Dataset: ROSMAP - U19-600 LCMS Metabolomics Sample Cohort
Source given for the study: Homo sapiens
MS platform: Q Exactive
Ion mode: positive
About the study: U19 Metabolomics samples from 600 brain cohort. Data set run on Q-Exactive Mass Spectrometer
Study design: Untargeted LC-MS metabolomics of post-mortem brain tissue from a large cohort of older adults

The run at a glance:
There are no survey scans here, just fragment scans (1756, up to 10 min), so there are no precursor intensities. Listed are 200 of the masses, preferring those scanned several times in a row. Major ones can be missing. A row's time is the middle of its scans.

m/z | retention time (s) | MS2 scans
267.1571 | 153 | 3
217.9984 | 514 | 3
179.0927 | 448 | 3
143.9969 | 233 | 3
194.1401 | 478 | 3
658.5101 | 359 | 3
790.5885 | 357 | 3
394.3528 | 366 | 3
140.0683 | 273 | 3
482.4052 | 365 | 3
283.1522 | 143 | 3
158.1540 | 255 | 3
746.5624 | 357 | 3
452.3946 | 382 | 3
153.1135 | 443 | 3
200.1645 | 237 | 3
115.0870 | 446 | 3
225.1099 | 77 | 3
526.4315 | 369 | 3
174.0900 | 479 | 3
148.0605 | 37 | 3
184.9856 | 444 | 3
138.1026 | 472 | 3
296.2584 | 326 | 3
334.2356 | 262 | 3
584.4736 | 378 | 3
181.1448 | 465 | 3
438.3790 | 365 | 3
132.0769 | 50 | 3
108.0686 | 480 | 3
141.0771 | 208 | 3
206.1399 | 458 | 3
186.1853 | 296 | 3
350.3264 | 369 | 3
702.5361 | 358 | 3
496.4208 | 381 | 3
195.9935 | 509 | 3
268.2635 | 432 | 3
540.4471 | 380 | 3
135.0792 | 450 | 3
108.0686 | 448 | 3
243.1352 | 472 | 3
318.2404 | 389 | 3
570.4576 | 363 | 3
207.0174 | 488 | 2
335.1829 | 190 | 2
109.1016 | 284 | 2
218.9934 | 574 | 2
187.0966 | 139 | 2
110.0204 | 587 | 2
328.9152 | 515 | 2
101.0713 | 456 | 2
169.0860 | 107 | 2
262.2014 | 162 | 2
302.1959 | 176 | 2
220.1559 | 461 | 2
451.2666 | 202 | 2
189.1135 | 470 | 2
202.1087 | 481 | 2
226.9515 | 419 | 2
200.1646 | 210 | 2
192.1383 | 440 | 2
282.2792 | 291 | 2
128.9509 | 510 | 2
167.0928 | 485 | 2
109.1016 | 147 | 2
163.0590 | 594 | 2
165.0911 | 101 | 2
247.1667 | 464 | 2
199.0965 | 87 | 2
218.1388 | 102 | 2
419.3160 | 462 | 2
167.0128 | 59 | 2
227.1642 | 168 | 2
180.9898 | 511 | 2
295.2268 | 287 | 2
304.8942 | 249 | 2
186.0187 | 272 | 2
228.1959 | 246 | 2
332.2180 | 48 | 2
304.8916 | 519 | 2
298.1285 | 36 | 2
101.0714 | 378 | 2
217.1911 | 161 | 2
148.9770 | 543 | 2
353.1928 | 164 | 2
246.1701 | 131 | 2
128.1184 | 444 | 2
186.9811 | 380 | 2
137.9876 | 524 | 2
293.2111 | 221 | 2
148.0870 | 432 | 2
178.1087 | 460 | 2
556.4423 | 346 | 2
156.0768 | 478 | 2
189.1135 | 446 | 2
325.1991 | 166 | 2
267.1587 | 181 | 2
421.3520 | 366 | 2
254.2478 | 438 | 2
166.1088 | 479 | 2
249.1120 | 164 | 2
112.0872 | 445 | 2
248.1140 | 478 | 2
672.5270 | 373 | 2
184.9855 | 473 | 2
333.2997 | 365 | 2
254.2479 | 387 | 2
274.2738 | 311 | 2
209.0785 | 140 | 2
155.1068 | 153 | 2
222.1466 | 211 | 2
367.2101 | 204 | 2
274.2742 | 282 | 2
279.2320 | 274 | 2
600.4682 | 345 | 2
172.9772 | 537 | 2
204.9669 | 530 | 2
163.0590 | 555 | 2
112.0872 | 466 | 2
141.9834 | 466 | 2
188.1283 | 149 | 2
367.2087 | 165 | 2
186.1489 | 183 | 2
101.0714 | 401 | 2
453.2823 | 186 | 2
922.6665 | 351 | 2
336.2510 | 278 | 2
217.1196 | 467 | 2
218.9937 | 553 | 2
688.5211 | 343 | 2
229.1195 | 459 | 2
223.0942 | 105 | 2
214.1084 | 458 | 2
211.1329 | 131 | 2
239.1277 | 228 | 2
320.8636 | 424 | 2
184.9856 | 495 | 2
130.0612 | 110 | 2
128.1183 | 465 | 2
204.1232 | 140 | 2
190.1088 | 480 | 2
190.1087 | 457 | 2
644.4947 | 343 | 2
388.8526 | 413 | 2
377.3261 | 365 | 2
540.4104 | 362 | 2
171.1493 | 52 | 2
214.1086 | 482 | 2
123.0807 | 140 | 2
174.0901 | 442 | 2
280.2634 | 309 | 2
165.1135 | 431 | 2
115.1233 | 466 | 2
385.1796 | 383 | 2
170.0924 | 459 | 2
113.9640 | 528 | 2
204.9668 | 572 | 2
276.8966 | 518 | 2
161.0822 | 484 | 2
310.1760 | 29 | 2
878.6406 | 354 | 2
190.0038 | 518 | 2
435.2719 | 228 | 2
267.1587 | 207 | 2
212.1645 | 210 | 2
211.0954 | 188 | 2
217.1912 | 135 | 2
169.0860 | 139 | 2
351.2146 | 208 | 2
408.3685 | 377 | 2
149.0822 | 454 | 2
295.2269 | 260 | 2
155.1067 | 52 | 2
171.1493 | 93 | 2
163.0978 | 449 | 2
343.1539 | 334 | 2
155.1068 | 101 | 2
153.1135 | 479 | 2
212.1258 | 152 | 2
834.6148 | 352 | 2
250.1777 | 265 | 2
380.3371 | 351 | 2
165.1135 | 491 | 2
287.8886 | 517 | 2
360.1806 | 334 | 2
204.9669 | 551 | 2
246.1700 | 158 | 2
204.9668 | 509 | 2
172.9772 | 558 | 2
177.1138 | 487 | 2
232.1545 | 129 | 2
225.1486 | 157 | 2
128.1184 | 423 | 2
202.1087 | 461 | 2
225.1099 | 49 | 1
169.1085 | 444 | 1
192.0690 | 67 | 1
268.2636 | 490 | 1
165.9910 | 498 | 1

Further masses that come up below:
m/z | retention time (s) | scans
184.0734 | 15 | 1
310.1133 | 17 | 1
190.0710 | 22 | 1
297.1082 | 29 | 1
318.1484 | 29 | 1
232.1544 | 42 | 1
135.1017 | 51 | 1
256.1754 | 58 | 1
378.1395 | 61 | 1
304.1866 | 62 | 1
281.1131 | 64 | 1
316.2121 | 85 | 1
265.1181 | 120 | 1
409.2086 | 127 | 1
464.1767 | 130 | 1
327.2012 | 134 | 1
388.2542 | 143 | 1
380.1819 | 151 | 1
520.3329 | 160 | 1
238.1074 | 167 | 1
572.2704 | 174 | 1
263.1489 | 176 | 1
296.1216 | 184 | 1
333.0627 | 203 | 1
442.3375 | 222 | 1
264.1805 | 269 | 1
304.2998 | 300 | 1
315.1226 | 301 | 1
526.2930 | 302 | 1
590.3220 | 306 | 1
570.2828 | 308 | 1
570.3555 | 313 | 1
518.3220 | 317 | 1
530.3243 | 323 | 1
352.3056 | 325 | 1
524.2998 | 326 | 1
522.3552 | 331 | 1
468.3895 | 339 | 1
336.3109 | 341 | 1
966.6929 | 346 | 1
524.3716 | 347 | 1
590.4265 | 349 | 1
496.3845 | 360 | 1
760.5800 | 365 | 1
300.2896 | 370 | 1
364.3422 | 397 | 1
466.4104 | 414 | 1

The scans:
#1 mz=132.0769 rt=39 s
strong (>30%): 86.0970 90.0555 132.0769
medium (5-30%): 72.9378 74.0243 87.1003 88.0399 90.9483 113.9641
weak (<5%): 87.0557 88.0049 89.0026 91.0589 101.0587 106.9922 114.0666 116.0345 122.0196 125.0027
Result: [M+H]+ of C4H9N3O2, probably Creatine, CN(CC(=O)O)C(=N)N. (p = 0.84). Class: Carboxylic acids and derivatives.
Chance of each structure for C4H9N3O2 [M+H]+:
Creatine, CN(CC(=O)O)C(=N)N 84%
other 16%
Fragment ions:
74.0243 = C2H4NO2+ (loss of C2H6N2)
87.0557 = C3H7N2O+ (loss of CH3NO)
88.0399 = C3H6NO2+ (loss of CH4N2)
90.0555 = C3H8NO2+ (loss of CH2N2)
132.0769 = precursor

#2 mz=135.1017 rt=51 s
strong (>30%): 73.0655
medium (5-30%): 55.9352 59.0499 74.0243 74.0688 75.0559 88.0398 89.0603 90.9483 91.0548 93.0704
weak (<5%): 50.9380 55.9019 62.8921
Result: [M+H]+ of C6H14O3, probably 2-(2-Ethoxyethoxy)ethanol, CCOCCOCCO. (p = 0.81). Class: Organooxygen compounds.
Chance of each structure for C6H14O3 [M+H]+:
2-(2-Ethoxyethoxy)ethanol, CCOCCOCCO 81%
other 19%
Fragment ions:
59.0499 = C3H7O+ (loss of C3H8O2)
73.0655 = C4H9O+ (loss of C2H6O2)
89.0603 = C4H9O2+ (loss of C2H6O)

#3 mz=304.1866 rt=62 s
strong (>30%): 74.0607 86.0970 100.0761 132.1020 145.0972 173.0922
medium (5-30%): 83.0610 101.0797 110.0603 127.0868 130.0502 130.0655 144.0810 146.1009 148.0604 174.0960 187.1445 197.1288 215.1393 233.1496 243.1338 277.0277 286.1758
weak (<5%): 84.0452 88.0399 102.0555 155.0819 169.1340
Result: Tentatively Ala-Thr-Leu, CC(C)CC(NC(=O)C(NC(=O)C(C)N)C(C)O)C(=O)O or a related isomer (C13H25N3O5, [M+H]+). (p = 0.50). Class: Polypeptides.
Chance of each structure for C13H25N3O5 [M+H]+:
Ala-Thr-Leu, CC(C)CC(NC(=O)C(NC(=O)C(C)N)C(C)O)C(=O)O 27%
Ala-Thr-Ile, CCC(C)C(NC(=O)C(NC(=O)C(C)N)C(C)O)C(=O)O 7%
other 66%
Fragment ions:
74.0607 = C3H8NO+
83.0610 = C4H7N2+
84.0452 = C4H6NO+
86.0970 = C5H12N+
88.0399 = C3H6NO2+
100.0761 = C5H10NO+
102.0555 = C4H8NO2+
110.0603 = C6H8NO+ (loss of C7H18N2O4)
127.0868 = C6H11N2O+ (loss of C7H15NO4)
130.0502 = C5H8NO3+ (loss of C8H18N2O2)
130.0655 = C9H8N+
132.1020 = C6H14NO2+ (loss of C7H12N2O3)
144.0810 = C10H10N+
145.0972 = C6H13N2O2+ (loss of C7H13NO3)
148.0604 = C5H10NO4+ (loss of C8H16N2O)
155.0819 = C7H11N2O2+ (loss of C6H15NO3)
169.1340 = C9H17N2O+ (loss of C4H9NO4)
173.0922 = C7H13N2O3+ (loss of C6H13NO2)
187.1445 = C9H19N2O2+ (loss of C4H7NO3)
197.1288 = C10H17N2O2+ (loss of C3H9NO3)
215.1393 = C10H19N2O3+ (loss of C3H7NO2)
233.1496 = C10H21N2O4+ (loss of C3H5NO)
243.1338 = C11H19N2O4+ (loss of C2H7NO)

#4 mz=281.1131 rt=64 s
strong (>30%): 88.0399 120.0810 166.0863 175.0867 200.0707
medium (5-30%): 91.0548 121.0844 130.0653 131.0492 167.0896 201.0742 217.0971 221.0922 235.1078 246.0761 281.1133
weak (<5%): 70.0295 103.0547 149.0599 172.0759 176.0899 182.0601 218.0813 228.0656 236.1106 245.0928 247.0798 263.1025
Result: Level 2: Asp-Phe | C13H16N2O5 | [M+H]+ | NC(CC(=O)O)C(O)=NC(Cc1ccccc1)C(=O)O A positional isomer or stereoisomer could give the same spectrum. Belongs to Carboxylic acids and derivatives.
Fragment ions:
70.0295 = C3H4NO+
88.0399 = C3H6NO2+ (loss of C10H11NO3)
91.0548 = C7H7+ benzyl/tropylium
103.0547 = C8H7+ (loss of C5H10N2O5)
120.0810 = C8H10N+ phenylalanine immonium
130.0653 = C9H8N+ (loss of C4H9NO5)
131.0492 = C9H7O+ (loss of C4H10N2O4)
149.0599 = C9H9O2+ (loss of C4H8N2O3)
166.0863 = C9H12NO2+ (loss of C4H5NO3)
172.0759 = C11H10NO+ (loss of C2H7NO4)
175.0867 = C10H11N2O+ (loss of C3H6O4)
182.0601 = C12H8NO+
200.0707 = C12H10NO2+
217.0971 = C12H13N2O2+ (loss of CH2O2 + H2O)
218.0813 = C12H12NO3+ (loss of CH5NO2)
221.0922 = C11H13N2O3+ (loss of C2H4O2)
228.0656 = C13H10NO3+ (loss of 2 H2O + NH3)
235.1078 = C12H15N2O3+ (loss of CH2O2)
245.0928 = C13H13N2O3+ (loss of 2 H2O)
246.0761 = C13H12NO4+ (loss of H2O + NH3)
263.1025 = C13H15N2O4+ (loss of H2O)
281.1133 = precursor

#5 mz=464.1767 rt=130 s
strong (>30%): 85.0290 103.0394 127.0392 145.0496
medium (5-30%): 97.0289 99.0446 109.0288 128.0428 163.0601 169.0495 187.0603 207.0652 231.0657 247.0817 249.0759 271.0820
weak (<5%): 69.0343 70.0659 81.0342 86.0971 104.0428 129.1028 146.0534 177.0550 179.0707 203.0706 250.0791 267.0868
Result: Tentatively COc1cc(OC2OC(COC(=O)CC(C)(O)CC(=O)O)C(O)C(O)C2O)ccc1O or a related isomer (C19H26O12, [M+NH4]+). (p = 0.51).
Chance of each structure for C19H26O12 [M+NH4]+:
COc1cc(OC2OC(COC(=O)CC(C)(O)CC(=O)O)C(O)C(O)C2O)ccc1O 28%
other 72%
Fragment ions:
81.0342 = C5H5O+
85.0290 = C4H5O2+
97.0289 = C5H5O2+
99.0446 = C5H7O2+
103.0394 = C4H7O3+
109.0288 = C6H5O2+
127.0392 = C6H7O3+
145.0496 = C6H9O4+
163.0601 = C6H11O5+
169.0495 = C8H9O4+
187.0603 = C8H11O5+
207.0652 = C11H11O4+
231.0657 = C13H11O4+
247.0817 = C10H15O7+
249.0759 = C13H13O5+
271.0820 = C12H15O7+ (loss of C7H15NO5)

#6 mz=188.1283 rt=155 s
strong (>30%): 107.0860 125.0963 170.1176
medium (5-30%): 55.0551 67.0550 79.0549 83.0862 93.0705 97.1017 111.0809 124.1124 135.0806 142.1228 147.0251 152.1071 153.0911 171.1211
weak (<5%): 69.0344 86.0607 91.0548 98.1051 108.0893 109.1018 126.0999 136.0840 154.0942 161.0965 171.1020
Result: [M+H]+ of C9H17NO3; best candidate, uncertain: 9-amino-9-oxononanoic acid, NC(=O)CCCCCCCC(=O)O. (p = 0.52). Class: Fatty Acyls.
Chance of each structure for C9H17NO3 [M+H]+:
9-amino-9-oxononanoic acid, NC(=O)CCCCCCCC(=O)O 52%
8-amino-7-oxononanoic acid, CC(N)C(=O)CCCCCC(=O)O 7%
8-amino-2-methyl-8-oxooctanoic acid, CC(CCCCCC(N)=O)C(=O)O 5%
other 36%
Fragment ions:
55.0551 = C4H7+ (loss of C5H11NO3)
67.0550 = C5H7+ (loss of C4H11NO3)
79.0549 = C6H7+
83.0862 = C6H11+ (loss of C3H7NO3)
93.0705 = C7H9+
97.1017 = C7H13+ (loss of C2H5NO3)
107.0860 = C8H11+
111.0809 = C7H11O+ (loss of C2H7NO2)
124.1124 = C8H14N+ (loss of CH2O2 + H2O)
125.0963 = C8H13O+ (loss of CH5NO2)
135.0806 = C9H11O+ (loss of 2 H2O + NH3)
142.1228 = C8H16NO+ (loss of CH2O2)
152.1071 = C9H14NO+ (loss of 2 H2O)
153.0911 = C9H13O2+ (loss of H2O + NH3)
170.1176 = C9H16NO2+ (loss of H2O)

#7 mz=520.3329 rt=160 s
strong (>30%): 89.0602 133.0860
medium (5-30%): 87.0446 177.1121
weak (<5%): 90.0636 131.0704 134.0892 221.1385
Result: Level 2: undecaethylene glycol | C22H46O12 | [M+NH4]+ | OCCOCCOCCOCCOCCOCCOCCOCCOCCOCCOCCO Isomers are not excluded. Class: Organic oxygen compounds > Organooxygen compounds.
Fragment ions:
87.0446 = C4H7O2+
89.0602 = C4H9O2+
131.0704 = C6H11O3+
133.0860 = C6H13O3+
177.1121 = C8H17O4+
221.1385 = C10H21O5+

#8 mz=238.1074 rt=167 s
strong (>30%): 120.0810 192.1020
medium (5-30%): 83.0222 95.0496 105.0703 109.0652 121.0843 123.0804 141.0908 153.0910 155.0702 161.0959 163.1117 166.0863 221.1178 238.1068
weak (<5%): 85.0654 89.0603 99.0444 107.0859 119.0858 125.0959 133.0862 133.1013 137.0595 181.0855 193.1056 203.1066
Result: [M+H]+ of C12H15NO4; best candidate, uncertain: N-lactoyl-phenylalanine, CC(O)C(=O)NC(Cc1ccccc1)C(=O)O. (p = 0.52). Class: Carboxylic acids and derivatives.
Chance of each structure for C12H15NO4 [M+H]+:
N-lactoyl-phenylalanine, CC(O)C(=O)NC(Cc1ccccc1)C(=O)O 52%
2-hydroxypropanoyl (2S)-2-amino-3-phenylpropanoate, CC(O)C(=O)OC(=O)C(N)Cc1ccccc1 4%
other 44%
Fragment ions:
85.0654 = C5H9O+ (loss of C7H7NO3)
89.0603 = C4H9O2+ (loss of C8H7NO2)
95.0496 = C6H7O+ (loss of C6H9NO3)
105.0703 = C8H9+ (loss of C4H7NO4)
109.0652 = C7H9O+ (loss of C5H7NO3)
120.0810 = C8H10N+ (loss of C4H6O4)
123.0804 = C8H11O+ (loss of C4H5NO3)
125.0959 = C8H13O+ (loss of C4H3NO3)
133.0862 = C6H13O3+ (loss of C6H3NO)
133.1013 = C10H13+ (loss of C2H3NO4)
137.0595 = C8H9O2+ (loss of C4H7NO2)
141.0908 = C8H13O2+ (loss of C4H3NO2)
153.0910 = C9H13O2+ (loss of C3H3NO2)
155.0702 = C8H11O3+ (loss of C4H5NO)
161.0959 = C11H13O+ (loss of CH3NO3)
163.1117 = C11H15O+ (loss of CHNO3)
166.0863 = C9H12NO2+ (loss of C3H4O2)
192.1020 = C11H14NO2+ (loss of CH2O2)
238.1068 = precursor

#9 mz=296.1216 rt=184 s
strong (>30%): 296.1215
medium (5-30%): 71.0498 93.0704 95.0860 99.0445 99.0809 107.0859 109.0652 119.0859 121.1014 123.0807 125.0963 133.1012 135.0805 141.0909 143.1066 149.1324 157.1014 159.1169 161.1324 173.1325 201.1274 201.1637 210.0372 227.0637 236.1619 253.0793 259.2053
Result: [M+H]+ of C17H17N3S, probably c1ccc2c(c1)N=C(N1CCNCC1)c1ccccc1S2.

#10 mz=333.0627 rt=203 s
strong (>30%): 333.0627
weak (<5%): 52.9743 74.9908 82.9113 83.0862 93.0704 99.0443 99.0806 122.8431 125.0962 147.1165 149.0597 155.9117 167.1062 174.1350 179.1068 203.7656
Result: [M+Na]+ of C12H14N4O4S, probably Sulfadimethoxine, COc1cc(NS(=O)(=O)c2ccc(N)cc2)nc(OC)n1. (p = 0.74). Class: Benzene and substituted derivatives. Another ion of the same compound would help confirm this.
Fragment ions:
74.9908 = C2H3OS+
83.0862 = C6H11+
93.0704 = C7H9+
99.0443 = C5H7O2+
99.0806 = C6H11O+
125.0962 = C8H13O+
149.0597 = C9H9O2+ (loss of C3H5N4NaO2S)
167.1062 = C8H13N3O+•
179.1068 = C9H13N3O+•
333.0627 = precursor

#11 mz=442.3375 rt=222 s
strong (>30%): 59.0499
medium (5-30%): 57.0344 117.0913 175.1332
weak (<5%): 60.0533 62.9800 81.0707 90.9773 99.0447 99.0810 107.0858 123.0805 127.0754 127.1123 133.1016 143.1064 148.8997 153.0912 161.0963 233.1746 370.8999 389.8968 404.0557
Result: [M+NH4]+ of C21H44O8, probably PPG (7), CC(O)COC(C)COC(C)COC(C)COC(C)COC(C)COC(C)CO. (p = 0.83). Class: Organooxygen compounds.
Chance of each structure for C21H44O8 [M+NH4]+:
PPG (7), CC(O)COC(C)COC(C)COC(C)COC(C)COC(C)COC(C)CO 83%
CC(O)COCC(C)OCC(C)OCC(C)OCC(C)OCC(C)OCC(C)O 3%
other 14%
Fragment ions:
57.0344 = C3H5O+
59.0499 = C3H7O+
117.0913 = C6H13O2+
175.1332 = C9H19O3+
233.1746 = C12H25O4+

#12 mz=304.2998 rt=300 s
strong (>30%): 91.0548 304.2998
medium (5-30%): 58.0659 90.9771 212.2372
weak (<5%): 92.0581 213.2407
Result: Benzododecinium, CCCCCCCCCCCC[N+](C)(C)Cc1ccccc1 or a close isomer (C21H38N, [M]+). (p = 0.95). Class: Benzene and substituted derivatives.
Fragment ions:
58.0659 = C3H8N+
91.0548 = C7H7+
212.2372 = C14H30N+ (loss of C7H8)
304.2998 = precursor

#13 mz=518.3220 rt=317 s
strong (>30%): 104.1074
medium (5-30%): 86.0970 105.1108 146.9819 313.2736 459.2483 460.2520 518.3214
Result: [M+Na]+ of LPC 16:0, C24H50NO7P; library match, given at the level the spectrum supports. Belongs to lysophosphatidylcholine.
Fragment ions:
86.0970 = C5H12N+
104.1074 = C5H14NO+
146.9819 = C2H5NaO4P+
459.2483 = C21H41NaO7P+ (loss of C3H9N)
518.3214 = precursor

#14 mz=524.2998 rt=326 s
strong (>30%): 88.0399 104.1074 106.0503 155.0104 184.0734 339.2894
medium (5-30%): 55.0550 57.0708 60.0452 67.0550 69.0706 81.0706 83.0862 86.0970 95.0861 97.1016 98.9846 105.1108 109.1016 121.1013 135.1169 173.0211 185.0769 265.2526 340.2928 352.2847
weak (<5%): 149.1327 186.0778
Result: Lipid LPS 18:1 (C24H46NO9P, [M+H]+); chains and positions are not fixed. (p = 0.93).
Fragment ions:
55.0550 = C4H7+
57.0708 = C4H9+
60.0452 = C2H6NO+
67.0550 = C5H7+
69.0706 = C5H9+
81.0706 = C6H9+
83.0862 = C6H11+
86.0970 = C5H12N+
88.0399 = C3H6NO2+
95.0861 = C7H11+
97.1016 = C7H13+
98.9846 = H4O4P+
104.1074 = C5H14NO+
106.0503 = C3H8NO3+
109.1016 = C8H13+
121.1013 = C9H13+
135.1169 = C10H15+
149.1327 = C11H17+
155.0104 = C3H8O5P+
173.0211 = C3H10O6P+
184.0734 = C5H15NO4P+
265.2526 = C18H33O+
352.2847 = C21H38NO3+ (loss of C3H9O6P)

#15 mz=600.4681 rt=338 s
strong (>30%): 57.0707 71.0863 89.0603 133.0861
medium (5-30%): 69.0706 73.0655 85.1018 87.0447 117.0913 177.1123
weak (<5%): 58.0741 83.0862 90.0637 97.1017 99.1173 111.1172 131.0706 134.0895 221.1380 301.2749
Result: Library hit: Polidocanol; C30H62O10; [M+NH4]+; CCCCCCCCCCCCOCCOCCOCCOCCOCCOCCOCCOCCOCCO. Chain isomers are possible. Compound class: Organic oxygen compounds / Organooxygen compounds.
Fragment ions:
57.0707 = C4H9+
69.0706 = C5H9+
71.0863 = C5H11+
73.0655 = C4H9O+
83.0862 = C6H11+
85.1018 = C6H13+
87.0447 = C4H7O2+
89.0603 = C4H9O2+
97.1017 = C7H13+
99.1173 = C7H15+
111.1172 = C8H15+
117.0913 = C6H13O2+
131.0706 = C6H11O3+
133.0861 = C6H13O3+
177.1123 = C8H17O4+
301.2749 = C18H37O3+

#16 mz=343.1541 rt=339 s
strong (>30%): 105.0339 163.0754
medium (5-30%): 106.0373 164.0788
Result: [M+H]+ of C20H22O5; best candidate, uncertain: Di(propylene glycol) dibenzoate, CC(COCC(C)OC(=O)c1ccccc1)OC(=O)c1ccccc1. (p = 0.61). Class: Benzene and substituted derivatives.
Chance of each structure for C20H22O5 [M+H]+:
Di(propylene glycol) dibenzoate, CC(COCC(C)OC(=O)c1ccccc1)OC(=O)c1ccccc1 61%
2-(2-benzoyloxypropoxy)propyl benzoate, CC(COC(=O)c1ccccc1)OCC(C)OC(=O)c1ccccc1 11%
3-(3-benzoyloxypropoxy)propyl benzoate, O=C(OCCCOCCCOC(=O)c1ccccc1)c1ccccc1 10%
2-(1-benzoyloxypropan-2-yloxy)propyl benzoate, CC(COC(=O)c1ccccc1)OC(C)COC(=O)c1ccccc1 9%
other 9%
Fragment ions:
105.0339 = C7H5O+
163.0754 = C10H11O2+ (loss of C10H12O3)

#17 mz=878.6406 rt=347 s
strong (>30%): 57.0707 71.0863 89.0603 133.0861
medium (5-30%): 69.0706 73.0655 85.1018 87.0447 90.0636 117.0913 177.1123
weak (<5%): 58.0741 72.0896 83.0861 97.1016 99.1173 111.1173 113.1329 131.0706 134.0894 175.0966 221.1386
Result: Tentatively CCCCCCCCCCCCCOCCOCCOCCOCCOCCOCCOCCOCCOCCOCCOCCOCCOCCOCCOCCO or a related isomer (C43H88O16, [M+NH4]+). (p = 0.51). Class: Organooxygen compounds.
Chance of each structure for C43H88O16 [M+NH4]+:
CCCCCCCCCCCCCOCCOCCOCCOCCOCCOCCOCCOCCOCCOCCOCCOCCOCCOCCOCCO 28%
CC(C)CCCCCCCCCCOCCOCCOCCOCCOCCOCCOCCOCCOCCOCCOCCOCCOCCOCCOCCO 7%
other 65%
Fragment ions:
57.0707 = C4H9+
69.0706 = C5H9+
71.0863 = C5H11+
73.0655 = C4H9O+
85.1018 = C6H13+
87.0447 = C4H7O2+
89.0603 = C4H9O2+
117.0913 = C6H13O2+
131.0706 = C6H11O3+
133.0861 = C6H13O3+
177.1123 = C8H17O4+

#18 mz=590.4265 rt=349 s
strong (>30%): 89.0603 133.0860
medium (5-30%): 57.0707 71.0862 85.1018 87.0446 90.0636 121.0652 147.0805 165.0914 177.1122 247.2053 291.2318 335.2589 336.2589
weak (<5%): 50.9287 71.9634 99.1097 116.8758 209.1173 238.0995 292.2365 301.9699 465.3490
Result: Tentatively CCCCCCCCCc1ccc(OCCOCCOCCOCCOCCOCCOCCOCCO)cc1 or a related isomer (C31H56O9, [M+NH4]+). (p = 0.53). Class: Phenol ethers.
Chance of each structure for C31H56O9 [M+NH4]+:
CCCCCCCCCc1ccc(OCCOCCOCCOCCOCCOCCOCCOCCO)cc1 42%
CCCCCCC(C)(C)c1ccc(OCCOCCOCCOCCOCCOCCOCCOCCO)cc1 7%
CCC(C)CCC(CC)c1ccc(OCCOCCOCCOCCOCCOCCOCCOCCO)cc1 3%
other 48%
Fragment ions:
57.0707 = C4H9+
71.0862 = C5H11+
85.1018 = C6H13+
87.0446 = C4H7O2+
121.0652 = C8H9O+
147.0805 = C10H11O+
165.0914 = C10H13O2+
209.1173 = C12H17O3+

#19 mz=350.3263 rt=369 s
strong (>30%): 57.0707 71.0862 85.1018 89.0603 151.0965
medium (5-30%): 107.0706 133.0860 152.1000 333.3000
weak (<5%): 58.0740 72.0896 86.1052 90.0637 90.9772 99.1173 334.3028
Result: Tentatively 2-[2-(2-tridecoxyethoxy)ethoxy]ethanol, CCCCCCCCCCCCCOCCOCCOCCO or a related isomer (C19H40O4, [M+NH4]+). (p = 0.59). Class: Organooxygen compounds.
Fragment ions:
57.0707 = C4H9+
71.0862 = C5H11+
85.1018 = C6H13+
107.0706 = C4H11O3+
151.0965 = C6H15O4+ (loss of C13H29N)

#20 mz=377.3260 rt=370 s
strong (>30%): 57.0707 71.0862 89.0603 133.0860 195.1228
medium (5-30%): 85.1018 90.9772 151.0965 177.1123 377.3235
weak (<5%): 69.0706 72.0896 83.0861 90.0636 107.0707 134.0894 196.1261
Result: Tentatively 2-[2-[2-(2-tridecoxyethoxy)ethoxy]ethoxy]ethanol, CCCCCCCCCCCCCOCCOCCOCCOCCO or a related isomer (C21H44O5, [M+H]+). (p = 0.58). Class: Organooxygen compounds.
Fragment ions:
57.0707 = C4H9+
71.0862 = C5H11+
85.1018 = C6H13+
107.0707 = C4H11O3+
151.0965 = C6H15O4+
195.1228 = C8H19O5+ (loss of C13H26)
377.3235 = precursor

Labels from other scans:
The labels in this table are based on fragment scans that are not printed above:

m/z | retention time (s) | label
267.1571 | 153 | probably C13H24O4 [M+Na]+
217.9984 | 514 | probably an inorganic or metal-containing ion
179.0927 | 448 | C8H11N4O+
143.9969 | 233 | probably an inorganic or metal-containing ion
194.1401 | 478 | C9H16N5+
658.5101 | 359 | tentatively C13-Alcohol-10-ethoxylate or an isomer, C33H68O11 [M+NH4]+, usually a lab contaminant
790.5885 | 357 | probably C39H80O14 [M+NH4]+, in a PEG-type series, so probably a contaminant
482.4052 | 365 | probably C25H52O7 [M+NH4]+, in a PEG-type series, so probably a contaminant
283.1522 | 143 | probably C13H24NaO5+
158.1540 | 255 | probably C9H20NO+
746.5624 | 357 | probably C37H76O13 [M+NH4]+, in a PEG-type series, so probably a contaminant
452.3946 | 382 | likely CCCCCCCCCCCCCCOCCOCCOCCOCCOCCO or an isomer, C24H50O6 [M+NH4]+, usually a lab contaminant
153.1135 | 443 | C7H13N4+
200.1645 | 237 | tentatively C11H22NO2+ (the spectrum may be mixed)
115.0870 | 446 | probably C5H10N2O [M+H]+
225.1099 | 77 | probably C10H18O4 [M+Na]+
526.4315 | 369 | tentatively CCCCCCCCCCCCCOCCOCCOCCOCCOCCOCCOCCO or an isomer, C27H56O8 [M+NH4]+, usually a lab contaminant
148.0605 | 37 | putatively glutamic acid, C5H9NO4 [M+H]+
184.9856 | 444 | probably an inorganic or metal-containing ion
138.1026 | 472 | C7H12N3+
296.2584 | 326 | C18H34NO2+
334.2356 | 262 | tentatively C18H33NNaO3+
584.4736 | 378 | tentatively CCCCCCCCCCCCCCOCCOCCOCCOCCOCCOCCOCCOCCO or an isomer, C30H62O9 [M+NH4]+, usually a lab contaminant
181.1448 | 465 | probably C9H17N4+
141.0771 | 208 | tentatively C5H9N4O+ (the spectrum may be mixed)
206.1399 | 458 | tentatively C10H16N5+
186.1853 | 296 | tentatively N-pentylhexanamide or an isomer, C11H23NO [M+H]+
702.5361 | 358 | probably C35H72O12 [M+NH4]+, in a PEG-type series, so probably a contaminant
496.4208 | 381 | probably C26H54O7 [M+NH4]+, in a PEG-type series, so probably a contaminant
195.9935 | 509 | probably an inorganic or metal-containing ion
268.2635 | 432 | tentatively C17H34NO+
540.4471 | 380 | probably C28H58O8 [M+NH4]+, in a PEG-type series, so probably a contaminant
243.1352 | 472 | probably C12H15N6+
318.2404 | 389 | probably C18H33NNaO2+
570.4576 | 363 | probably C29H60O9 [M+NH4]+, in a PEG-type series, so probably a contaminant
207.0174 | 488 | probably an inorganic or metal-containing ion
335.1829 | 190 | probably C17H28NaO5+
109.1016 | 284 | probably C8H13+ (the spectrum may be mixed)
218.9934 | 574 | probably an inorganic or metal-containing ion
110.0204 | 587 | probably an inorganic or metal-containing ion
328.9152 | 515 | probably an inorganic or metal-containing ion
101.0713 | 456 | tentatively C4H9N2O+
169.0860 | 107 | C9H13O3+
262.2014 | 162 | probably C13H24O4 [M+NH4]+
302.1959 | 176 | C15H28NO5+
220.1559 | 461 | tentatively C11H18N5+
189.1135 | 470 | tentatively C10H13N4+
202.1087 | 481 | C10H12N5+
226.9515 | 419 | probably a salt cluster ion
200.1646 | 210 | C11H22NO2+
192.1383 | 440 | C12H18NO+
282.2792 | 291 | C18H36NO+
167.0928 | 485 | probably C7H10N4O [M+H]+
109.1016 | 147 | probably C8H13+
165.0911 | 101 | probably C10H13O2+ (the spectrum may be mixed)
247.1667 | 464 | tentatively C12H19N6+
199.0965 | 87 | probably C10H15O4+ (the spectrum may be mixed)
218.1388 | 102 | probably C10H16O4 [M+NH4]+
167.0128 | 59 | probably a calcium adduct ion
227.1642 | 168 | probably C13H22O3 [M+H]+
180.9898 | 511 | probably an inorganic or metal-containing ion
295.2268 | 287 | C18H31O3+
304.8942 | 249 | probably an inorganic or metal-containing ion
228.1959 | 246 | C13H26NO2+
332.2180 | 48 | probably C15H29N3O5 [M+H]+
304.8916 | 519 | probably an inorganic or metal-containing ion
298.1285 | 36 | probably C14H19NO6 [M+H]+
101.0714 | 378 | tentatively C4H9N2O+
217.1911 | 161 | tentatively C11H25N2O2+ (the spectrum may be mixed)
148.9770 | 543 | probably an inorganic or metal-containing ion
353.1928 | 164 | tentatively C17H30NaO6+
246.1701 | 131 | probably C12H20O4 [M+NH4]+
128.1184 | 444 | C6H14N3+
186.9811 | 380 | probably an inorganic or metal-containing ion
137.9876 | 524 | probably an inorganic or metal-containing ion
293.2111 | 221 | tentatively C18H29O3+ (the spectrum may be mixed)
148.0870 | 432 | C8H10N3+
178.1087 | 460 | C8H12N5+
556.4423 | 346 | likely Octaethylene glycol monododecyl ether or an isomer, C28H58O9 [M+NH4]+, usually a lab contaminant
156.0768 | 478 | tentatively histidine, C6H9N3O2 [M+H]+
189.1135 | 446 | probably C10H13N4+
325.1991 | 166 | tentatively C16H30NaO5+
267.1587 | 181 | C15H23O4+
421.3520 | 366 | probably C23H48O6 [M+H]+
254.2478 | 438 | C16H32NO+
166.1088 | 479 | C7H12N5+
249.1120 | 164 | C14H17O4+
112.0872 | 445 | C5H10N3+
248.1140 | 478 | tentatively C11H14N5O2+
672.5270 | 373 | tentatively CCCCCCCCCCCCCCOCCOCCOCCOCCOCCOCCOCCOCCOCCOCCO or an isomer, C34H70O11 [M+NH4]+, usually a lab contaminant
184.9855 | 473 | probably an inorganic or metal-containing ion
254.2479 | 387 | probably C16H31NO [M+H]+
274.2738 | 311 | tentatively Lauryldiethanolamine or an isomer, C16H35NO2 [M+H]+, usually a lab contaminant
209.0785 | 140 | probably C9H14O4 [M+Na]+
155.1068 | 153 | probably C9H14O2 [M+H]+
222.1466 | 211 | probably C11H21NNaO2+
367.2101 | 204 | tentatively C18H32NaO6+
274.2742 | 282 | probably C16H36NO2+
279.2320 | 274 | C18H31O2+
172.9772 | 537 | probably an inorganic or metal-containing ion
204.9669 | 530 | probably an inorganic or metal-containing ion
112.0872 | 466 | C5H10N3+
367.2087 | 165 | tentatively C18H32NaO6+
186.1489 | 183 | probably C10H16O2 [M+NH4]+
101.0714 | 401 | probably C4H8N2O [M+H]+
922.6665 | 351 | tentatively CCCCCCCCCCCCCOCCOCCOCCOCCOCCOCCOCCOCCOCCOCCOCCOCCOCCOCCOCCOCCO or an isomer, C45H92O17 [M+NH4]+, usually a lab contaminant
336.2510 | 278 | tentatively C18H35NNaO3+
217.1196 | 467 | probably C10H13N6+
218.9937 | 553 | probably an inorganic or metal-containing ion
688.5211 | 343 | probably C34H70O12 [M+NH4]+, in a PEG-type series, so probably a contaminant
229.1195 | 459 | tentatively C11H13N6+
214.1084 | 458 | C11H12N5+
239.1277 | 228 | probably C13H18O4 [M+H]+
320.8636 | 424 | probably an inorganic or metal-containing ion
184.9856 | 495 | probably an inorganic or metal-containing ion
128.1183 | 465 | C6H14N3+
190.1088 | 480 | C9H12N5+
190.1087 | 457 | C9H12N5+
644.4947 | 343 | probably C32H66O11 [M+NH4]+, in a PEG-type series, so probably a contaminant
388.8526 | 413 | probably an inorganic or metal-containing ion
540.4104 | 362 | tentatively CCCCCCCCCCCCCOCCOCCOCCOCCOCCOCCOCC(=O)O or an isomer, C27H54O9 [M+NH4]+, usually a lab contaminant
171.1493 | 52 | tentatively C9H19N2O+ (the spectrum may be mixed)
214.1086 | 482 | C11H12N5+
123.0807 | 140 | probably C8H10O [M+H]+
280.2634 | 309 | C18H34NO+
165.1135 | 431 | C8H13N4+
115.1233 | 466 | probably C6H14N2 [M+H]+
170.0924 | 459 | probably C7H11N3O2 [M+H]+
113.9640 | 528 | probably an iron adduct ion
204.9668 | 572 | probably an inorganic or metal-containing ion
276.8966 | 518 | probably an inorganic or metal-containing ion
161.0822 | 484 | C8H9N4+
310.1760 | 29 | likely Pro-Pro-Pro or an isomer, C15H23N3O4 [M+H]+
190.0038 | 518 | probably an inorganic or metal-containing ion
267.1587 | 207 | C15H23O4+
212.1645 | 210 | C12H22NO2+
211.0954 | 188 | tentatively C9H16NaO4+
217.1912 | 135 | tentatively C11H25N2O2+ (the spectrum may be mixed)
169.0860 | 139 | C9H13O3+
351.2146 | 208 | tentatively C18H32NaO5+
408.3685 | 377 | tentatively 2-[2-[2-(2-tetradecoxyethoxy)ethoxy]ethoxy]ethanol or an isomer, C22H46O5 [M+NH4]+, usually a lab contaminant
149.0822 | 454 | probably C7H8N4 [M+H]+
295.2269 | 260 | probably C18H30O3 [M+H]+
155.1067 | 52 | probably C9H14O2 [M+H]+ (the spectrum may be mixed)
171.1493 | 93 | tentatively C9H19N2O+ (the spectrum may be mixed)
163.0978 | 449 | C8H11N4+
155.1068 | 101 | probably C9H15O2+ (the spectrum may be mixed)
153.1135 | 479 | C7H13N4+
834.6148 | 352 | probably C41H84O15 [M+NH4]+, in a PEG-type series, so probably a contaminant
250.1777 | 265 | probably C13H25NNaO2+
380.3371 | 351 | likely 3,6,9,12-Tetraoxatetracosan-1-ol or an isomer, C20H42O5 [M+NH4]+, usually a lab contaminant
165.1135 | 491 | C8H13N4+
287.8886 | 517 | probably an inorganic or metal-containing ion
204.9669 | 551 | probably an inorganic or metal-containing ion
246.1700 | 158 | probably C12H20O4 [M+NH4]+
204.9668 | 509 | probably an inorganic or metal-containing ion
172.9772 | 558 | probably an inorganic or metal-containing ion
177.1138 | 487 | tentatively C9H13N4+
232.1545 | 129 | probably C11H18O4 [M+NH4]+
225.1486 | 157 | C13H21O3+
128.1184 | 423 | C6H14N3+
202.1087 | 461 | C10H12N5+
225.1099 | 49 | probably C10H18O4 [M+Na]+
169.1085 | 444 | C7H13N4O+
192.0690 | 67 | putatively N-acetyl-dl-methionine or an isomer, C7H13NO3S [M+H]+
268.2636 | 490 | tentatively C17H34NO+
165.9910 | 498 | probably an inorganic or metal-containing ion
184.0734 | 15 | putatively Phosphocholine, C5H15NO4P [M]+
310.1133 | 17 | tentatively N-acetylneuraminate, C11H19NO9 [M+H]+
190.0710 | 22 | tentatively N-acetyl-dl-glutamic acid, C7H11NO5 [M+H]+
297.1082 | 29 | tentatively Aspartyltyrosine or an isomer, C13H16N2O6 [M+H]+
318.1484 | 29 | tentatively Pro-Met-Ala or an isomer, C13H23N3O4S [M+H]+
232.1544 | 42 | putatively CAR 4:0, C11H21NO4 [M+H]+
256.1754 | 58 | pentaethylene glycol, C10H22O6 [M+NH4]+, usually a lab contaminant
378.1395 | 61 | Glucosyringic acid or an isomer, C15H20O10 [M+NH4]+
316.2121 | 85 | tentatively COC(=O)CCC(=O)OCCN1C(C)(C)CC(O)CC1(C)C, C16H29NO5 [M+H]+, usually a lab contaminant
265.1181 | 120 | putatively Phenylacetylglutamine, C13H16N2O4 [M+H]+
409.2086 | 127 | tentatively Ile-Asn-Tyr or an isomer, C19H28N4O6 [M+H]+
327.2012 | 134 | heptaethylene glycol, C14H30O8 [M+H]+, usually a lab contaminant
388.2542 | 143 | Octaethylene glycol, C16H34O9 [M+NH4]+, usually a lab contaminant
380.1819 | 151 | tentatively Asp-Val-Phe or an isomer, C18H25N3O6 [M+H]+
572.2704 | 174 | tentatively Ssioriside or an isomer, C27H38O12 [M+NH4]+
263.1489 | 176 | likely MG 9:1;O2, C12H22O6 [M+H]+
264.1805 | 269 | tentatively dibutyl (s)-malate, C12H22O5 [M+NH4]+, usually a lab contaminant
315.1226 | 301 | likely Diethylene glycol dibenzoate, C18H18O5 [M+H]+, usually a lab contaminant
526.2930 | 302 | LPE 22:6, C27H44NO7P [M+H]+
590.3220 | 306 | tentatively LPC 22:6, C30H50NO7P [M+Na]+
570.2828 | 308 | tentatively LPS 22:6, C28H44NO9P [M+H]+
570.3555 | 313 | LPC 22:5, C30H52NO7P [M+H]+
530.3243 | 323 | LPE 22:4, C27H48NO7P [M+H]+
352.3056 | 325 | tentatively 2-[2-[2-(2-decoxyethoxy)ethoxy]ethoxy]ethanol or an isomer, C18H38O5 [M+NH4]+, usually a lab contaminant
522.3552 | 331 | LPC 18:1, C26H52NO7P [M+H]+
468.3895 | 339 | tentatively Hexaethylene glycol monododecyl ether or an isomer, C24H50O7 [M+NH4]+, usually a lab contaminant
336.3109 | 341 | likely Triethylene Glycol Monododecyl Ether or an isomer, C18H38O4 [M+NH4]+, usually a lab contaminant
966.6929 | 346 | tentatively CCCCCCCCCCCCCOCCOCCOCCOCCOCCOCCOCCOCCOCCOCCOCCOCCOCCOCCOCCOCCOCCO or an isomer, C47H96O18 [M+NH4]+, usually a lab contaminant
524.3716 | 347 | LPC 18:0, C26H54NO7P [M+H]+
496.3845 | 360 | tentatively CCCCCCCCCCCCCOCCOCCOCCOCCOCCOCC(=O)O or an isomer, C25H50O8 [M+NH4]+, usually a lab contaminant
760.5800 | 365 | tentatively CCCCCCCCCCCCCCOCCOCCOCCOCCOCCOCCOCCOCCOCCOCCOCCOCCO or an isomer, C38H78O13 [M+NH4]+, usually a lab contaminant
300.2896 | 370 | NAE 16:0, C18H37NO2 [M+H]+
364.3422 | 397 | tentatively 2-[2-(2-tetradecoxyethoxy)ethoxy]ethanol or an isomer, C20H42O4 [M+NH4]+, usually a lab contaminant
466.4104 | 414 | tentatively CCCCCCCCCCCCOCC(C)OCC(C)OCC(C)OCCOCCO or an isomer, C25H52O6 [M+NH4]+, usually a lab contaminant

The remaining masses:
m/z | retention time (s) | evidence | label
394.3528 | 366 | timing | probably [M+NH4]+ of the molecule that gives 377.3261 (C21H44O5), usually a lab contaminant
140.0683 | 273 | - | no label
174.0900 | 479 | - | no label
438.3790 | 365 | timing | probably [M+NH4]+ of the molecule that gives 421.3520 (C23H48O6)
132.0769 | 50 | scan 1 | likely Creatine, C4H9N3O2 [M+H]+
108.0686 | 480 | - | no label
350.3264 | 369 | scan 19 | tentatively 2-[2-(2-tridecoxyethoxy)ethoxy]ethanol or an isomer, C19H40O4 [M+NH4]+, usually a lab contaminant
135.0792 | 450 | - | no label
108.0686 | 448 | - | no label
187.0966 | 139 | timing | probably [M+H]+ of the molecule that gives 209.0785 (C9H14O4)
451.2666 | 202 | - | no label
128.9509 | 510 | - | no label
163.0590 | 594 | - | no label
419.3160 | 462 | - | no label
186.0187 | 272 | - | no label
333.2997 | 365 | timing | probably [M+H]+ of the molecule that gives 350.3264 (tentatively 2-[2-(2-tridecoxyethoxy)ethoxy]ethanol or an isomer), usually a lab contaminant
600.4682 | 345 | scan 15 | putatively Polidocanol or an isomer, C30H62O10 [M+NH4]+, usually a lab contaminant
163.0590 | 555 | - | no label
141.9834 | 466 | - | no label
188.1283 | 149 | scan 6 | tentatively 9-amino-9-oxononanoic acid, C9H17NO3 [M+H]+
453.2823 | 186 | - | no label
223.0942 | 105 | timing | probably [M+Na]+ of the molecule that gives 218.1388 (C10H16O4)
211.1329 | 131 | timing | probably [M+H-H2O]+ of the molecule that gives 246.1701 (C12H20O4)
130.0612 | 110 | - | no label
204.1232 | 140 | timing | probably [M+NH4]+ of the molecule that gives 209.0785 (C9H14O4)
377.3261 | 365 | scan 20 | tentatively 2-[2-[2-(2-tridecoxyethoxy)ethoxy]ethoxy]ethanol or an isomer, C21H44O5 [M+H]+, usually a lab contaminant
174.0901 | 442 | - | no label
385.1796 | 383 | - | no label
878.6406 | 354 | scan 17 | tentatively CCCCCCCCCCCCCOCCOCCOCCOCCOCCOCCOCCOCCOCCOCCOCCOCCOCCOCCOCCO or an isomer, C43H88O16 [M+NH4]+, usually a lab contaminant
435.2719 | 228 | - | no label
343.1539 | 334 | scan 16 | tentatively Di(propylene glycol) dibenzoate, C20H22O5 [M+H]+, usually a lab contaminant
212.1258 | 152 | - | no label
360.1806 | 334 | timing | probably [M+NH4]+ of the molecule that gives 343.1539 (tentatively Di(propylene glycol) dibenzoate), usually a lab contaminant
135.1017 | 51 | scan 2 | likely 2-(2-Ethoxyethoxy)ethanol, C6H14O3 [M+H]+, usually a lab contaminant
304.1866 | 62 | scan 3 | tentatively Ala-Thr-Leu or an isomer, C13H25N3O5 [M+H]+
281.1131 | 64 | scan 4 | putatively Asp-Phe, C13H16N2O5 [M+H]+
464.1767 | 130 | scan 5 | tentatively COc1cc(OC2OC(COC(=O)CC(C)(O)CC(=O)O)C(O)C(O)C2O)ccc1O or an isomer, C19H26O12 [M+NH4]+
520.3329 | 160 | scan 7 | putatively undecaethylene glycol, C22H46O12 [M+NH4]+, usually a lab contaminant
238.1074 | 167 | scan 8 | tentatively N-lactoyl-phenylalanine, C12H15NO4 [M+H]+
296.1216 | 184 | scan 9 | likely c1ccc2c(c1)N=C(N1CCNCC1)c1ccccc1S2, C17H17N3S [M+H]+
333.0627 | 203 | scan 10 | likely Sulfadimethoxine, C12H14N4O4S [M+Na]+, often an added standard
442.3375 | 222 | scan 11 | likely PPG (7), C21H44O8 [M+NH4]+, usually a lab contaminant
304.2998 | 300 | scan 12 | Benzododecinium or an isomer, C21H38N [M]+, usually a lab contaminant
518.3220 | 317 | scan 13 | putatively LPC 16:0, C24H50NO7P [M+Na]+
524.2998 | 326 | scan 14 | LPS 18:1, C24H46NO9P [M+H]+
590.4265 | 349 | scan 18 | tentatively CCCCCCCCCc1ccc(OCCOCCOCCOCCOCCOCCOCCOCCO)cc1 or an isomer, C31H56O9 [M+NH4]+, usually a lab contaminant

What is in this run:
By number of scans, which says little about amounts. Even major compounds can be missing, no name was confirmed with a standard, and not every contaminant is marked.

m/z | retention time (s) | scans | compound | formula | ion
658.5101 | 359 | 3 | tentatively C13-Alcohol-10-ethoxylate or an isomer, usually a lab contaminant | C33H68O11 | [M+NH4]+
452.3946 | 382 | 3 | likely CCCCCCCCCCCCCCOCCOCCOCCOCCOCCO or an isomer, usually a lab contaminant | C24H50O6 | [M+NH4]+
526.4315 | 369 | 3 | tentatively CCCCCCCCCCCCCOCCOCCOCCOCCOCCOCCOCCO or an isomer, usually a lab contaminant | C27H56O8 | [M+NH4]+
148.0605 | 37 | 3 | putatively glutamic acid | C5H9NO4 | [M+H]+
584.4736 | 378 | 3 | tentatively CCCCCCCCCCCCCCOCCOCCOCCOCCOCCOCCOCCOCCO or an isomer, usually a lab contaminant | C30H62O9 | [M+NH4]+
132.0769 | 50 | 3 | likely Creatine | C4H9N3O2 | [M+H]+
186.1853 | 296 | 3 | tentatively N-pentylhexanamide or an isomer | C11H23NO | [M+H]+
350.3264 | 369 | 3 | tentatively 2-[2-(2-tridecoxyethoxy)ethoxy]ethanol or an isomer, usually a lab contaminant | C19H40O4 | [M+NH4]+
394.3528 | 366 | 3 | tentatively 2-[2-[2-(2-tridecoxyethoxy)ethoxy]ethoxy]ethanol or an isomer, usually a lab contaminant | C21H44O5 | probably [M+NH4]+
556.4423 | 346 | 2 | likely Octaethylene glycol monododecyl ether or an isomer, usually a lab contaminant | C28H58O9 | [M+NH4]+
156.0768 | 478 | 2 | tentatively histidine | C6H9N3O2 | [M+H]+
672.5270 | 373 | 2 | tentatively CCCCCCCCCCCCCCOCCOCCOCCOCCOCCOCCOCCOCCOCCOCCO or an isomer, usually a lab contaminant | C34H70O11 | [M+NH4]+
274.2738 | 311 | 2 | tentatively Lauryldiethanolamine or an isomer, usually a lab contaminant | C16H35NO2 | [M+H]+
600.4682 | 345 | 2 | putatively Polidocanol or an isomer, usually a lab contaminant | C30H62O10 | [M+NH4]+
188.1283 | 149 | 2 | tentatively 9-amino-9-oxononanoic acid | C9H17NO3 | [M+H]+
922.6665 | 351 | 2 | tentatively CCCCCCCCCCCCCOCCOCCOCCOCCOCCOCCOCCOCCOCCOCCOCCOCCOCCOCCOCCOCCO or an isomer, usually a lab contaminant | C45H92O17 | [M+NH4]+
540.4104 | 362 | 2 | tentatively CCCCCCCCCCCCCOCCOCCOCCOCCOCCOCCOCC(=O)O or an isomer, usually a lab contaminant | C27H54O9 | [M+NH4]+
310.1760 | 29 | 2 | likely Pro-Pro-Pro or an isomer | C15H23N3O4 | [M+H]+
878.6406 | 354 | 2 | tentatively CCCCCCCCCCCCCOCCOCCOCCOCCOCCOCCOCCOCCOCCOCCOCCOCCOCCOCCOCCO or an isomer, usually a lab contaminant | C43H88O16 | [M+NH4]+
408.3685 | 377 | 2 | tentatively 2-[2-[2-(2-tetradecoxyethoxy)ethoxy]ethoxy]ethanol or an isomer, usually a lab contaminant | C22H46O5 | [M+NH4]+
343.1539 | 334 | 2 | tentatively Di(propylene glycol) dibenzoate, usually a lab contaminant | C20H22O5 | [M+H]+
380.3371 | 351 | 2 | likely 3,6,9,12-Tetraoxatetracosan-1-ol or an isomer, usually a lab contaminant | C20H42O5 | [M+NH4]+
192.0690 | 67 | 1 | putatively N-acetyl-dl-methionine or an isomer | C7H13NO3S | [M+H]+
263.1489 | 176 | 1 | likely MG 9:1;O2 | C12H22O6 | [M+H]+
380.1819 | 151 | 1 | tentatively Asp-Val-Phe or an isomer | C18H25N3O6 | [M+H]+
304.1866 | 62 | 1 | tentatively Ala-Thr-Leu or an isomer | C13H25N3O5 | [M+H]+
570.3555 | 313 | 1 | LPC 22:5 | C30H52NO7P | [M+H]+
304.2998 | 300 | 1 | Benzododecinium or an isomer, usually a lab contaminant | C21H38N | [M]+
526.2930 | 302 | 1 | LPE 22:6 | C27H44NO7P | [M+H]+
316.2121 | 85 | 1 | tentatively COC(=O)CCC(=O)OCCN1C(C)(C)CC(O)CC1(C)C, usually a lab contaminant | C16H29NO5 | [M+H]+
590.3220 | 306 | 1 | tentatively LPC 22:6 | C30H50NO7P | [M+Na]+
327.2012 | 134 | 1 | heptaethylene glycol, usually a lab contaminant | C14H30O8 | [M+H]+
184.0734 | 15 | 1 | putatively Phosphocholine | C5H15NO4P | [M]+
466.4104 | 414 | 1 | tentatively CCCCCCCCCCCCOCC(C)OCC(C)OCC(C)OCCOCCO or an isomer, usually a lab contaminant | C25H52O6 | [M+NH4]+
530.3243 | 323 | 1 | LPE 22:4 | C27H48NO7P | [M+H]+
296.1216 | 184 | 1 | likely c1ccc2c(c1)N=C(N1CCNCC1)c1ccccc1S2 | C17H17N3S | [M+H]+
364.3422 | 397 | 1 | tentatively 2-[2-(2-tetradecoxyethoxy)ethoxy]ethanol or an isomer, usually a lab contaminant | C20H42O4 | [M+NH4]+
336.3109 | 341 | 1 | likely Triethylene Glycol Monododecyl Ether or an isomer, usually a lab contaminant | C18H38O4 | [M+NH4]+
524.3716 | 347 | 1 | LPC 18:0 | C26H54NO7P | [M+H]+
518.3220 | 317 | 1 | putatively LPC 16:0 | C24H50NO7P | [M+Na]+
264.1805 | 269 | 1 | tentatively dibutyl (s)-malate, usually a lab contaminant | C12H22O5 | [M+NH4]+
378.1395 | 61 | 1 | Glucosyringic acid or an isomer | C15H20O10 | [M+NH4]+
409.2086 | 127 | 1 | tentatively Ile-Asn-Tyr or an isomer | C19H28N4O6 | [M+H]+
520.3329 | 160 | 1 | putatively undecaethylene glycol, usually a lab contaminant | C22H46O12 | [M+NH4]+
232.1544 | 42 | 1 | putatively CAR 4:0 | C11H21NO4 | [M+H]+
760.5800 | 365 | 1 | tentatively CCCCCCCCCCCCCCOCCOCCOCCOCCOCCOCCOCCOCCOCCOCCOCCOCCO or an isomer, usually a lab contaminant | C38H78O13 | [M+NH4]+
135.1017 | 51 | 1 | likely 2-(2-Ethoxyethoxy)ethanol, usually a lab contaminant | C6H14O3 | [M+H]+
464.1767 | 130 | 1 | tentatively COc1cc(OC2OC(COC(=O)CC(C)(O)CC(=O)O)C(O)C(O)C2O)ccc1O or an isomer | C19H26O12 | [M+NH4]+
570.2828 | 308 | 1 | tentatively LPS 22:6 | C28H44NO9P | [M+H]+
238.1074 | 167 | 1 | tentatively N-lactoyl-phenylalanine | C12H15NO4 | [M+H]+
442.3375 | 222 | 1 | likely PPG (7), usually a lab contaminant | C21H44O8 | [M+NH4]+
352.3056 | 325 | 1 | tentatively 2-[2-[2-(2-decoxyethoxy)ethoxy]ethoxy]ethanol or an isomer, usually a lab contaminant | C18H38O5 | [M+NH4]+
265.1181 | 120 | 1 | putatively Phenylacetylglutamine | C13H16N2O4 | [M+H]+
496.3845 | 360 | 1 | tentatively CCCCCCCCCCCCCOCCOCCOCCOCCOCCOCC(=O)O or an isomer, usually a lab contaminant | C25H50O8 | [M+NH4]+
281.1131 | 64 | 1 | putatively Asp-Phe | C13H16N2O5 | [M+H]+
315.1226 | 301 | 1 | likely Diethylene glycol dibenzoate, usually a lab contaminant | C18H18O5 | [M+H]+
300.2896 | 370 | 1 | NAE 16:0 | C18H37NO2 | [M+H]+
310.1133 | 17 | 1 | tentatively N-acetylneuraminate | C11H19NO9 | [M+H]+
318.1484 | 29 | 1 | tentatively Pro-Met-Ala or an isomer | C13H23N3O4S | [M+H]+
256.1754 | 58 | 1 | pentaethylene glycol, usually a lab contaminant | C10H22O6 | [M+NH4]+
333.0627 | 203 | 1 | likely Sulfadimethoxine, often an added standard | C12H14N4O4S | [M+Na]+
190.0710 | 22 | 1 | tentatively N-acetyl-dl-glutamic acid | C7H11NO5 | [M+H]+
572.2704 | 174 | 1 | tentatively Ssioriside or an isomer | C27H38O12 | [M+NH4]+
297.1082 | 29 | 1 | tentatively Aspartyltyrosine or an isomer | C13H16N2O6 | [M+H]+
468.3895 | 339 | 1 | tentatively Hexaethylene glycol monododecyl ether or an isomer, usually a lab contaminant | C24H50O7 | [M+NH4]+
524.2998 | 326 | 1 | LPS 18:1 | C24H46NO9P | [M+H]+
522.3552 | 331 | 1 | LPC 18:1 | C26H52NO7P | [M+H]+
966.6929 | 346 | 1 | tentatively CCCCCCCCCCCCCOCCOCCOCCOCCOCCOCCOCCOCCOCCOCCOCCOCCOCCOCCOCCOCCOCCO or an isomer, usually a lab contaminant | C47H96O18 | [M+NH4]+
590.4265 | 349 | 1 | tentatively CCCCCCCCCc1ccc(OCCOCCOCCOCCOCCOCCOCCOCCO)cc1 or an isomer, usually a lab contaminant | C31H56O9 | [M+NH4]+
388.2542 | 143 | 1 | Octaethylene glycol, usually a lab contaminant | C16H34O9 | [M+NH4]+